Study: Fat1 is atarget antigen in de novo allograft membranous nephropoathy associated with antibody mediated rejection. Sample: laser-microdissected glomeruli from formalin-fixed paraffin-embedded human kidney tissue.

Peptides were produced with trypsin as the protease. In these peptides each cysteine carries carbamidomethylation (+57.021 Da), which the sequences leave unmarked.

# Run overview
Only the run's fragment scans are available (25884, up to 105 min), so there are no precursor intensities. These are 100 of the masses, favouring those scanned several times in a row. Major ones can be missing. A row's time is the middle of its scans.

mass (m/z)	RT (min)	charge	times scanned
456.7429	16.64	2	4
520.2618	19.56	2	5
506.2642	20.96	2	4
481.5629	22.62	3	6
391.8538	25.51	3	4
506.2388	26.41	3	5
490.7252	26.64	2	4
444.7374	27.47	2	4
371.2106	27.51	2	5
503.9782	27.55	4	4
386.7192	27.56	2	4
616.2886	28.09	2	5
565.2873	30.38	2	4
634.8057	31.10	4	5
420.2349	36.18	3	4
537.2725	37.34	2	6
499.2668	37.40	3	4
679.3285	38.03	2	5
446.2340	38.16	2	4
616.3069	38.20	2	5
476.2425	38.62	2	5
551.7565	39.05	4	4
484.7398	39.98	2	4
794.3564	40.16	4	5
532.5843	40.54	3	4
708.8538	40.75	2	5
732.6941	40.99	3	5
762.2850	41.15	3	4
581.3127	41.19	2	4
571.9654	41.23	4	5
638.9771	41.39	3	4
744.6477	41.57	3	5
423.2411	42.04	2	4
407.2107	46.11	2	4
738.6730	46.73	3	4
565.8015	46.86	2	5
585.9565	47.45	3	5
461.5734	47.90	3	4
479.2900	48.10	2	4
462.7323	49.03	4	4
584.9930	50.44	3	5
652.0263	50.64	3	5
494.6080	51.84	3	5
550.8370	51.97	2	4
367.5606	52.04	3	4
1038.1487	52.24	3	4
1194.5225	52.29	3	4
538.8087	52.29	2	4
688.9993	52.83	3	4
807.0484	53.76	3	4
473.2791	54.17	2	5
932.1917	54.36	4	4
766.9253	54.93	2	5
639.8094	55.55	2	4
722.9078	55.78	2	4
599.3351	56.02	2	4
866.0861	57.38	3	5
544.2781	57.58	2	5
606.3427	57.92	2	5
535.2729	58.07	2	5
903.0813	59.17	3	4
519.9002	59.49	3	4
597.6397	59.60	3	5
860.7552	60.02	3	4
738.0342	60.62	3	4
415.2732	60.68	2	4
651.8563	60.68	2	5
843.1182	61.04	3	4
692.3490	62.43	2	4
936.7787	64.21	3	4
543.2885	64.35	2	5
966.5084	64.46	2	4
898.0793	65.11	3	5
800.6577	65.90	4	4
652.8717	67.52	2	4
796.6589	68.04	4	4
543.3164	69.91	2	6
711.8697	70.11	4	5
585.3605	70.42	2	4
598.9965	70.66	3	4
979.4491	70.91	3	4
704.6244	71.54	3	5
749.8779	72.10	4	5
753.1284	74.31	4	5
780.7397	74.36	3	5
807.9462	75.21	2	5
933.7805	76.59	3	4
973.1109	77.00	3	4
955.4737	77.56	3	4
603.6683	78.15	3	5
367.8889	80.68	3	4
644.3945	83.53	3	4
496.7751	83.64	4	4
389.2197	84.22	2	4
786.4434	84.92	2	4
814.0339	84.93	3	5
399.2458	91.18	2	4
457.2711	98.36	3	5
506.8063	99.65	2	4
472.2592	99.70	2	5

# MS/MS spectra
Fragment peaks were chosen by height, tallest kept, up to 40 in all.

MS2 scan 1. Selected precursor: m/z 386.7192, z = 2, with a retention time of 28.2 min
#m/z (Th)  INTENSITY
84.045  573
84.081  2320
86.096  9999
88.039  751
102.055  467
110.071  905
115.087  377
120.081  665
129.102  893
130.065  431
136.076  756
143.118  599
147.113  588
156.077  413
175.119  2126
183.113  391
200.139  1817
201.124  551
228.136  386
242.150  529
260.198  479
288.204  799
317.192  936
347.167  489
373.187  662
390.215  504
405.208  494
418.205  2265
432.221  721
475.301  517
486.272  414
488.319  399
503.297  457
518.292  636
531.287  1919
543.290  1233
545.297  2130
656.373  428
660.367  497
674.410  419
Peptide call: AGLLAGDR [0.95]
Fragment annotation:
86.10,L/I immonium
88.04,D immonium
175.12,y1
242.15,b3
347.17,y3
418.21,y4
531.29,y5

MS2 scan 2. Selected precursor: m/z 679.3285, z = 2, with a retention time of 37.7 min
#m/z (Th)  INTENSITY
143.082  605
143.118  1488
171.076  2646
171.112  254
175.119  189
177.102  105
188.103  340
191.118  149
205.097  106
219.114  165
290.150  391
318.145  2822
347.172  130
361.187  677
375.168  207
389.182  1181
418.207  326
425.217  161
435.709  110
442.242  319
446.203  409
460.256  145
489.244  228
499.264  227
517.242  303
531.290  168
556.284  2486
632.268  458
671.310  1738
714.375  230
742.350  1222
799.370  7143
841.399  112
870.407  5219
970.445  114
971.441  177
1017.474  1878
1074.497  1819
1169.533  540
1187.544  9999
Peptide call: GIP[+15.9949]GFAGADGGP[+15.9949]GPR [0.70]
Fragment annotation:
143.08,internal P[+15.9949]G-CO
143.12,a2
171.08,internal P[+15.9949]G
171.11,b2
175.12,y1
177.10,internal GF-CO
191.12,internal FA-CO
205.10,internal GF
219.11,internal FA
318.15,internal P[+15.9949]GF
347.17,internal FAGA
389.18,internal P[+15.9949]GFA
425.22,y4-NH3
435.71,y10++
442.24,y4
446.20,internal P[+15.9949]GFAG
499.26,y5
517.24,internal P[+15.9949]GFAGA
556.28,y6
671.31,y7
742.35,y8
799.37,y9
870.41,y10
1017.47,y11
1074.50,y12
1169.53,y13-H2O
1187.54,y13

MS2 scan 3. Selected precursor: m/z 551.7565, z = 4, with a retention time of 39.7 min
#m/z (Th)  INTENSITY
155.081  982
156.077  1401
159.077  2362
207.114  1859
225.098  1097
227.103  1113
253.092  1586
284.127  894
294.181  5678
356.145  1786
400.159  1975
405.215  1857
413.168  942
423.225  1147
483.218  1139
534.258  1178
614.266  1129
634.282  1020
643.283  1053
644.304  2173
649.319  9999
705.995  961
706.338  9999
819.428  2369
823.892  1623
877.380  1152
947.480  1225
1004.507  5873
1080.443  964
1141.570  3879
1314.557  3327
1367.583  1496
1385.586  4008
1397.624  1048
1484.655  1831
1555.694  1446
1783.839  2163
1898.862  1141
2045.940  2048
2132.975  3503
Peptide call: ASFN[+0.9840]HFDKDHGGALGPEEFK [0.95]
Fragment annotation:
155.08,internal GP
159.08,b2
225.10,internal N[+0.9840]H-CO
227.10,internal PE
253.09,internal N[+0.9840]H
284.13,internal GPE
294.18,y2
356.15,internal PEE
400.16,internal FN[+0.9840]H
405.22,y3-H2O
413.17,internal GPEE
423.23,y3
534.26,y4-H2O
649.32,y5
706.34,y6
819.43,y7
823.89,y15++
947.48,y9
1004.51,y10
1141.57,y11
1314.56,b12
1367.58,b13-H2O
1385.59,b13
1555.69,b15
1783.84,y16
1898.86,y17
2045.94,y18
2132.98,y19

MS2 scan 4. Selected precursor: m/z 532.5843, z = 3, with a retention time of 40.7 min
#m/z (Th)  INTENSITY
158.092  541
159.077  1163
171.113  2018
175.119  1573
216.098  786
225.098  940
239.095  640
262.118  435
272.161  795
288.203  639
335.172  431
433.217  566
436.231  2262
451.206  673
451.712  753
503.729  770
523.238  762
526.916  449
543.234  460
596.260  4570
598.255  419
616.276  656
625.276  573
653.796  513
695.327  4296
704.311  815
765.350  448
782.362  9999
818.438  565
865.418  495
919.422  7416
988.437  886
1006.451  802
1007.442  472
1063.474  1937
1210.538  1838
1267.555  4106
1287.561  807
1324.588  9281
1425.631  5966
Peptide call: GLTGGFGSHSVCGGFR [0.99]
Fragment annotation:
158.09,y1-NH3
159.08,internal TG
171.11,b2
175.12,y1
216.10,internal TGG
225.10,internal SH
262.12,internal GGF
272.16,b3
436.23,y4
451.21,b10++
503.73,y9++
523.24,y10-H2O++
596.26,y5
625.28,y12-H2O++
653.80,y13-H2O++
695.33,y6
704.31,y14-H2O++
782.36,y7
919.42,y8
988.44,y9-H2O
1006.45,y9
1063.47,y10
1210.54,y11
1267.56,y12
1324.59,y13
1425.63,y14

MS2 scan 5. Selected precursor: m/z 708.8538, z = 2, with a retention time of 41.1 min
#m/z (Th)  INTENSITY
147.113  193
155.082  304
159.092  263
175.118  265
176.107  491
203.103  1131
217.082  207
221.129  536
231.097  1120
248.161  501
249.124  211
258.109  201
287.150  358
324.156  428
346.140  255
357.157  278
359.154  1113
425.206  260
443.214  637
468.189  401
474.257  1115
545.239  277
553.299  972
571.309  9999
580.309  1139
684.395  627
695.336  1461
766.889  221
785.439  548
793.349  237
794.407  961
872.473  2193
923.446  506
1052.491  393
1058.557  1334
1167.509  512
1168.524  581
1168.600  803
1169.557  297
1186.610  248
Peptide call: TEQWSTLPPETK [0.99]
Fragment annotation:
147.11,y1
159.09,W immonium
203.10,a2
231.10,b2
248.16,y2
258.11,internal EQ
324.16,internal PPE
359.15,b3
425.21,internal PPET
474.26,y4
545.24,b4
553.30,y5-H2O
571.31,y5
684.40,y6
785.44,y7
872.47,y8
1058.56,y9
1168.60,y10-H2O
1169.56,b10
1186.61,y10

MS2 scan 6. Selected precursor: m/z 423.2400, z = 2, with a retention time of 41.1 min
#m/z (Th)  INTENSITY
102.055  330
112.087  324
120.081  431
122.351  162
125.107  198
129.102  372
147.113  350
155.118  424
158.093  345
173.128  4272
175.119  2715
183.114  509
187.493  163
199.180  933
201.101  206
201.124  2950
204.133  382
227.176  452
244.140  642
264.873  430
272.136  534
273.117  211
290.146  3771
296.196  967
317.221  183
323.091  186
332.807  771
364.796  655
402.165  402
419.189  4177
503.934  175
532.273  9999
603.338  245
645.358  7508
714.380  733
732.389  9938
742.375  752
Peptide call: LSILEN[+0.9840]R [0.99]
Fragment annotation:
102.06,E immonium
112.09,R-NH3 immonium
158.09,y1-NH3
173.13,a2
175.12,y1
183.11,b2-H2O
199.18,internal IL-CO
201.12,b2
227.18,internal IL
272.14,y2-H2O
273.12,y2-NH3
290.15,y2
296.20,b3-H2O
402.17,y3-NH3
419.19,y3
532.27,y4
645.36,y5
714.38,y6-H2O
732.39,y6

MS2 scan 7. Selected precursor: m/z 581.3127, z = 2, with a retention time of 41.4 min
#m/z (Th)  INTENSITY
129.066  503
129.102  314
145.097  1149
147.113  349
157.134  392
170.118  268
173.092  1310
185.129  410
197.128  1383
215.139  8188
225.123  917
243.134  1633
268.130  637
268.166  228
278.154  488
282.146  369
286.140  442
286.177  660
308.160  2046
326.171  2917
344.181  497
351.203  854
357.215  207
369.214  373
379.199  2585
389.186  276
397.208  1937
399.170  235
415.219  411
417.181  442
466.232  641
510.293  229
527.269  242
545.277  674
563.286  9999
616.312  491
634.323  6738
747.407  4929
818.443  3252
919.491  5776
Peptide call: EITALAPSTMK [0.99]
Fragment annotation:
129.10,y1-H2O
145.10,internal TA-CO
147.11,y1
157.13,internal AL-CO
173.09,internal TA
185.13,internal AL
215.14,a2
225.12,b2-H2O
243.13,b2
268.13,internal PST-H2O
268.17,internal ITA-H2O
278.15,y2
282.15,y5++
286.14,internal PST
286.18,internal ITA
326.17,b3-H2O
344.18,b3
357.22,internal TALA
369.21,internal LAPS
379.20,y3
397.21,b4-H2O
415.22,b4
417.18,internal PSTM
466.23,y4
510.29,b5-H2O
545.28,y5-H2O
563.29,y5
616.31,y6-H2O
634.32,y6
747.41,y7
818.44,y8
919.49,y9

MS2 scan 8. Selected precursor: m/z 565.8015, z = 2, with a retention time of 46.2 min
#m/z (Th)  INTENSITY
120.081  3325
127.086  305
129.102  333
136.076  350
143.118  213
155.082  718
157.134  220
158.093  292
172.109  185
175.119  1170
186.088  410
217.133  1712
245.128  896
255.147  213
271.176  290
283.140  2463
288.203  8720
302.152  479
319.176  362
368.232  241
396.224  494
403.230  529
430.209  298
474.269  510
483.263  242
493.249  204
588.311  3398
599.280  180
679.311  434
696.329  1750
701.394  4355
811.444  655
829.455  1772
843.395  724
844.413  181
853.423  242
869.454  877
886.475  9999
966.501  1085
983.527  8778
Peptide call: FPGQLNADLR [0.99]
Fragment annotation:
120.08,F immonium
127.09,internal PG-CO
155.08,internal PG
158.09,y1-NH3
175.12,y1
186.09,internal GQ
217.13,a2
245.13,b2
271.18,y2-NH3
283.14,internal PGQ
288.20,y2
302.15,b3
396.22,internal PGQL
403.23,y3
430.21,b4
474.27,y4
483.26,y9-H2O++
588.31,y5
701.39,y6
811.44,y7-H2O
829.46,y7
843.40,b8
869.45,y8-NH3
886.48,y8
966.50,y9-NH3
983.53,y9

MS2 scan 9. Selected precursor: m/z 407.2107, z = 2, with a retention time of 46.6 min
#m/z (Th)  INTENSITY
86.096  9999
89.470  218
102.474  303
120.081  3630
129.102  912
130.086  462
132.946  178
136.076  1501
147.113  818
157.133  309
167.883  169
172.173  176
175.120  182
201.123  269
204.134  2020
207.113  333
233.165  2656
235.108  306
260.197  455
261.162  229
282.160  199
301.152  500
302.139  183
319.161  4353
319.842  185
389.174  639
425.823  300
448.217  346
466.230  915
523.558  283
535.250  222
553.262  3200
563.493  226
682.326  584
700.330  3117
Peptide call: IFSFDGK [0.99]
Fragment annotation:
86.10,L/I immonium
120.08,F immonium
129.10,y1-H2O
130.09,y1-NH3
147.11,y1
204.13,y2
207.11,internal FS-CO
233.17,a2
235.11,internal FS
261.16,b2
301.15,y3-H2O
319.16,y3
448.22,y4-H2O
466.23,y4
535.25,y5-H2O
553.26,y5
682.33,y6-H2O
700.33,y6

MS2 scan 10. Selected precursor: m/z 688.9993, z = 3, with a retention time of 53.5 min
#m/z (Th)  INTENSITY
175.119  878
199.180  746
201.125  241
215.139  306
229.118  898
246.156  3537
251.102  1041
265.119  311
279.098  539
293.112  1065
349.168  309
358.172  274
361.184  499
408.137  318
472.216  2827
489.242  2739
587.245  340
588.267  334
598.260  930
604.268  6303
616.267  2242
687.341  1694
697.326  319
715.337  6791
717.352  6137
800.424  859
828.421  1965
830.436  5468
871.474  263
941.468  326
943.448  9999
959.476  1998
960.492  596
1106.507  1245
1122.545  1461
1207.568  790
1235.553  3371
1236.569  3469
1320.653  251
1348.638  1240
Peptide call: RAEDGSVIDYELIDQDAR [0.99]
Fragment annotation:
175.12,y1
201.13,internal ID-CO
229.12,internal ID
246.16,y2
251.10,internal DY-CO
265.12,b5++
279.10,internal DY
293.11,internal YE
349.17,b7-H2O++
358.17,b7++
361.18,y3
408.14,internal DYE
472.22,b4
489.24,y4
587.25,y5-NH3
598.26,b6-H2O
604.27,y5
616.27,b6
687.34,a7
697.33,b7-H2O
715.34,b7
717.35,y6
800.42,a8
828.42,b8
830.44,y7
941.47,y8-H2O
943.45,b9
959.48,y8
1106.51,b10
1122.55,y9
1235.55,b11
1348.64,b12

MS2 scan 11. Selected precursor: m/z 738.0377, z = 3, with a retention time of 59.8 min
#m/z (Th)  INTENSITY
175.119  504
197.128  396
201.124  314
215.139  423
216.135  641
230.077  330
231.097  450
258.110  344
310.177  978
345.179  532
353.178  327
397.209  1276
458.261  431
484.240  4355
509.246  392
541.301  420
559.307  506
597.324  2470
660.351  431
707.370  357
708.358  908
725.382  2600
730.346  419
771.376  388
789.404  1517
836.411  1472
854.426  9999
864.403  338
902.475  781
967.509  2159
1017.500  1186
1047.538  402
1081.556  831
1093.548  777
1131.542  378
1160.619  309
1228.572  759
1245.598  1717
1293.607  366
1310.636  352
Peptide call: SKELTTEIDNNIEQISSYK [0.99]
Fragment annotation:
197.13,internal LT-H2O
201.12,internal IS
215.14,internal LT
216.14,b2
230.08,internal DN
231.10,internal TE
258.11,internal EQ
310.18,y2
345.18,b3
397.21,y3
458.26,b4
484.24,y4
541.30,b5-H2O
559.31,b5
597.32,y5
660.35,b6
707.37,y6-H2O
708.36,y6-NH3
725.38,y6
789.40,b7
836.41,y7-H2O
854.43,y7
902.48,b8
967.51,y8
1017.50,b9
1081.56,y9
1131.54,b10
1228.57,b11-NH3
1245.60,b11
1293.61,y11-NH3
1310.64,y11

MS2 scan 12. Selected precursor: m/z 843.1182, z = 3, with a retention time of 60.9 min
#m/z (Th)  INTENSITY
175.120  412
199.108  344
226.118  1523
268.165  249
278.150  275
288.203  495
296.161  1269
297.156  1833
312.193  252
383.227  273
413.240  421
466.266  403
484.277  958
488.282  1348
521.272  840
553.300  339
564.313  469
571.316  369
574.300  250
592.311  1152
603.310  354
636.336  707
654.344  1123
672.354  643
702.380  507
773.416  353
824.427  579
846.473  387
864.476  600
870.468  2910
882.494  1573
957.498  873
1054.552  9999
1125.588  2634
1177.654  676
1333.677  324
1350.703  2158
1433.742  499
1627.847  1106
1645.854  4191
Peptide call: TPTLASTPIPPTPQAPSPAVDAEIR [0.98]
Fragment annotation:
175.12,y1
199.11,b2
226.12,internal PQ
268.17,internal PAV
278.15,internal PPT-H2O
288.20,y2
296.16,internal PPT
297.16,internal PQA
312.19,internal PTL
383.23,internal PTLA
413.24,b4
466.27,b5-H2O
484.28,b5
488.28,y4
521.27,internal PPTPQ
553.30,b6-H2O
592.31,internal PPTPQA
603.31,y5
654.34,b7-H2O
672.35,b7
702.38,y6
773.42,y7
864.48,b9-H2O
870.47,y8
882.49,b9
957.50,y9
1054.55,y10
1125.59,y11
1177.65,b12
1333.68,y13-NH3
1350.70,y13
1433.74,y14-H2O
1627.85,y16-H2O
1645.85,y16

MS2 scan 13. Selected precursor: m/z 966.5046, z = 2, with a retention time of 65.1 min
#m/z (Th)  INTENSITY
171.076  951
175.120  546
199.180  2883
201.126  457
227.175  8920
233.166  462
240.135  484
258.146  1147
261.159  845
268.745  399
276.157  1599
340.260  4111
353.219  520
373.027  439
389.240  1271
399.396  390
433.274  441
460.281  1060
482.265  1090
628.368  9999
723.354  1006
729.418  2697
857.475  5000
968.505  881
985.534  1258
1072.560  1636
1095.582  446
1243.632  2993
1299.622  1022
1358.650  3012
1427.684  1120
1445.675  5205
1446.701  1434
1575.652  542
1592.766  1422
Peptide call: LLLFSDGNSQGATPAAIEK [0.99]
Fragment annotation:
199.18,a2
227.18,b2
233.17,internal LF-CO
240.14,internal PAA
258.15,y2-H2O
261.16,internal LF
276.16,y2
340.26,b3
353.22,internal PAAI
389.24,y3
460.28,y4
482.27,internal PAAIE
628.37,y6
723.35,y15++
729.42,y7
857.48,y9
968.51,y10-NH3
985.53,y10
1072.56,y11
1243.63,y13
1358.65,y14
1427.68,y15-H2O
1445.68,y15
1592.77,y16

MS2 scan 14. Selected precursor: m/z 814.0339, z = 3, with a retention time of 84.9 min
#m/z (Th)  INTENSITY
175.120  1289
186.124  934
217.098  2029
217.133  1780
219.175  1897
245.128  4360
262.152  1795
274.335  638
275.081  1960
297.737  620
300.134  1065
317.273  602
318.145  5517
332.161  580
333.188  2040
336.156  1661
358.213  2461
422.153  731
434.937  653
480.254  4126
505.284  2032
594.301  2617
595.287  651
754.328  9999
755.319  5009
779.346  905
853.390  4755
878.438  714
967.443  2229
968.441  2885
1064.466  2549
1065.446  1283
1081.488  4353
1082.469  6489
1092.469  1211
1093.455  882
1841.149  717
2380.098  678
Peptide call: FTTMPFLFCNVNDVCNFASR [0.90]
Fragment annotation:
175.12,y1
245.13,y2-NH3
262.15,y2
275.08,internal CN
332.16,b3-H2O
333.19,y3
358.21,internal PFL
422.15,internal FCN
480.25,y4
505.28,internal PFLF
594.30,y5
754.33,y6
853.39,y7
968.44,y8
1064.47,y9-H2O
1065.45,y9-NH3
1082.47,y9

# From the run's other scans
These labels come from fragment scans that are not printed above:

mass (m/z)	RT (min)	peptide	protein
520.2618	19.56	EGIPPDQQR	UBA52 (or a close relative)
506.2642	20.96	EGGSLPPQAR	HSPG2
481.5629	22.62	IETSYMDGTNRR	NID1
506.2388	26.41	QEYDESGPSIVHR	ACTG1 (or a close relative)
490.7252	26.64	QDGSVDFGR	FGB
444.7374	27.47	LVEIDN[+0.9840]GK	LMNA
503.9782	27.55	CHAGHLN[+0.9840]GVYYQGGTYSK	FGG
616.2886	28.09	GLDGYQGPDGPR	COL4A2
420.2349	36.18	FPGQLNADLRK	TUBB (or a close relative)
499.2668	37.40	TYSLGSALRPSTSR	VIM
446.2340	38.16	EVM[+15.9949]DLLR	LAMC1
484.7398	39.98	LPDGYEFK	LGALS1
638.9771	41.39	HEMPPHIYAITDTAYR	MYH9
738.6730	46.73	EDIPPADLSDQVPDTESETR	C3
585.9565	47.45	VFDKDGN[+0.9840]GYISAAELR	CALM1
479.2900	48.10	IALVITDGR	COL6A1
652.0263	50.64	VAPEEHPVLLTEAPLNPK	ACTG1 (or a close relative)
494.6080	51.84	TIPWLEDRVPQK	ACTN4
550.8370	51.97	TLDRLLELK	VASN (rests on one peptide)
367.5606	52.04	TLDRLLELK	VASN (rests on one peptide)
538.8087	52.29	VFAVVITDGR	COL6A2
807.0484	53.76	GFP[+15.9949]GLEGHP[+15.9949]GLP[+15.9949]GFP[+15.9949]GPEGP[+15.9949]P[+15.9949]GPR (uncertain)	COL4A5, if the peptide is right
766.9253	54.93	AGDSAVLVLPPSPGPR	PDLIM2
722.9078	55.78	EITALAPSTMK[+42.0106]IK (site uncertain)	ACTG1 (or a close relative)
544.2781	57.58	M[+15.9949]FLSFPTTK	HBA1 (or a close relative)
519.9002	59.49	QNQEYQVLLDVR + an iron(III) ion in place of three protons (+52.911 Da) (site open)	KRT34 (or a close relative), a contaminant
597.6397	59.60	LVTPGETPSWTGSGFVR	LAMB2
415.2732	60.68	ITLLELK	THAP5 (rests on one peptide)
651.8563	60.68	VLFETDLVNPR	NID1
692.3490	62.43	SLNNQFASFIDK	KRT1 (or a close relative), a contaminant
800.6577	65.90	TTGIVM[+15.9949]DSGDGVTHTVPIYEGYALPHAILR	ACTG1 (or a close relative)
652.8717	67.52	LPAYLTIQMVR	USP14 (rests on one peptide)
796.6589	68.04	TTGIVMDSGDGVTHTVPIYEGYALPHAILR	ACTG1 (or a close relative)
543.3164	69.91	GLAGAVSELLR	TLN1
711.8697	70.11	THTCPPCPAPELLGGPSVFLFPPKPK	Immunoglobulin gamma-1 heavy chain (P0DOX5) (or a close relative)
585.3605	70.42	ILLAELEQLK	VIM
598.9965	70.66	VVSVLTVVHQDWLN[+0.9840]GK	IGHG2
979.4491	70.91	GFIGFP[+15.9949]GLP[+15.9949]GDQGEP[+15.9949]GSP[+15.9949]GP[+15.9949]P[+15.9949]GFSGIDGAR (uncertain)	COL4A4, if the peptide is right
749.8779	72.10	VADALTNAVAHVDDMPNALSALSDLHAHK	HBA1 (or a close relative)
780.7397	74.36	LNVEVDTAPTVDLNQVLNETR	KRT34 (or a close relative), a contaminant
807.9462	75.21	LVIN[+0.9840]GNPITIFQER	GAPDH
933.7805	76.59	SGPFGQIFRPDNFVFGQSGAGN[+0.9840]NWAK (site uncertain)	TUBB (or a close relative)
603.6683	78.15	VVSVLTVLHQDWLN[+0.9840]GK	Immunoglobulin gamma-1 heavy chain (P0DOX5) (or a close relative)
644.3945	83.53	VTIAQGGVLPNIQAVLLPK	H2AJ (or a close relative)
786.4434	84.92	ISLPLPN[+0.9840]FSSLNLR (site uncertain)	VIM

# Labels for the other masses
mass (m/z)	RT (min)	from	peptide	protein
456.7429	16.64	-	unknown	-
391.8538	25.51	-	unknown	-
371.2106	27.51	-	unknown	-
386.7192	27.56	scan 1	AGLLAGDR	NHERF1
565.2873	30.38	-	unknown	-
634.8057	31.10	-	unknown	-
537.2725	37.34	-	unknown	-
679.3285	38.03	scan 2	GIP[+15.9949]GFAGADGGP[+15.9949]GPR (uncertain)	COL4A2, if the peptide is right
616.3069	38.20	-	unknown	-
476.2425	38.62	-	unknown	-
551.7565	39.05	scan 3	ASFN[+0.9840]HFDKDHGGALGPEEFK	ACTN4
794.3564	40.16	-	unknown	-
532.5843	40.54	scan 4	GLTGGFGSHSVCGGFR	KRT86 (or a close relative), a contaminant
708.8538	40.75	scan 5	TEQWSTLPPETK	C4B (or a close relative)
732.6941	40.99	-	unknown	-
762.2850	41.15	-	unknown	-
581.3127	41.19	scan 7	EITALAPSTMK	ACTG1 (or a close relative)
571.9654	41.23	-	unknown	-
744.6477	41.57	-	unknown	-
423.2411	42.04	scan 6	LSILEN[+0.9840]R	LAMA5
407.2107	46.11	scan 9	IFSFDGK	COL18A1
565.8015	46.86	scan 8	FPGQLNADLR	TUBB (or a close relative)
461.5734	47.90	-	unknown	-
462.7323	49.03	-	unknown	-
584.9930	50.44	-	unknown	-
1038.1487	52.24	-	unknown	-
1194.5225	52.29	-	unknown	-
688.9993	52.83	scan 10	RAEDGSVIDYELIDQDAR	ANXA2
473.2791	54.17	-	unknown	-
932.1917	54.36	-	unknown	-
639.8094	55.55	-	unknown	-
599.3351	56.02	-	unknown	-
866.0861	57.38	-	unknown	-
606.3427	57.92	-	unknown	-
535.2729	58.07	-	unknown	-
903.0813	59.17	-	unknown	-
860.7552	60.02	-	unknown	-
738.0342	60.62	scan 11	SKELTTEIDNNIEQISSYK	KRT10 (or a close relative), a contaminant
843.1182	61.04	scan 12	TPTLASTPIPPTPQAPSPAVDAEIR	NES
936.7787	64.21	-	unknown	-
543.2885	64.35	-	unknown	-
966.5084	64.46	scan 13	LLLFSDGNSQGATPAAIEK	COL6A1
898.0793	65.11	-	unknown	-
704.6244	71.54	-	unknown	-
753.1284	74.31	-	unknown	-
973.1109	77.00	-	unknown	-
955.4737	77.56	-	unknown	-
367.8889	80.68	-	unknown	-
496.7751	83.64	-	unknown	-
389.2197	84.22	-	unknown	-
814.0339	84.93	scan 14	FTTMPFLFCNVNDVCNFASR	COL4A3
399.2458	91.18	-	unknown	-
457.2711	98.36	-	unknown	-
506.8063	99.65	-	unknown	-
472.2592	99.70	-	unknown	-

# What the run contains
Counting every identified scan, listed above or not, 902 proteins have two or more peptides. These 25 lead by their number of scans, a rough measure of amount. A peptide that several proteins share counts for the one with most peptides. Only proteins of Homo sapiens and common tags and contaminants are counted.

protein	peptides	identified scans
Alpha-actinin-4 (ACTN4, O43707)	89	305
Myosin-9 (MYH9, P35579)	146	297
Collagen alpha-3(VI) chain (COL6A3, P12111)	121	256
Actin, cytoplasmic 2 (ACTG1, P63261)	51	239
Basement membrane-specific heparan sulfate proteoglycan core protein (HSPG2, P98160)	128	222
Laminin subunit alpha-5 (LAMA5, O15230)	114	212
Laminin subunit beta-2 (LAMB2, P55268)	90	196
Vimentin (VIM, P08670)	54	195
Complement C3 (C3, P01024)	100	178
Plectin (PLEC, Q15149)	165	175
Hemoglobin subunit beta (HBB, P68871)	33	167
Fibronectin (FN1, P02751)	90	163
Hemoglobin subunit alpha (HBA1, P69905)	31	152
Talin-1 (TLN1, Q9Y490)	107	146
Filamin-A (FLNA, P21333)	105	138
Laminin subunit gamma-1 (LAMC1, P11047)	70	138
Keratin, type II cuticular Hb6 (KRT86, O43790), a common contaminant	54	129
Neuroblast differentiation-associated protein AHNAK (AHNAK, Q09666)	108	116
Spectrin alpha chain, non-erythrocytic 1 (SPTAN1, Q13813)	102	110
Nestin (NES, P48681)	72	110
Agrin (AGRN, O00468)	66	108
Albumin (ALB, P02768)	55	106
Nidogen-1 (NID1, P14543)	56	105
Keratin, type I cuticular Ha4 (KRT34, O76011), a common contaminant	40	104
Fibrinogen alpha chain (FGA, P02671)	37	103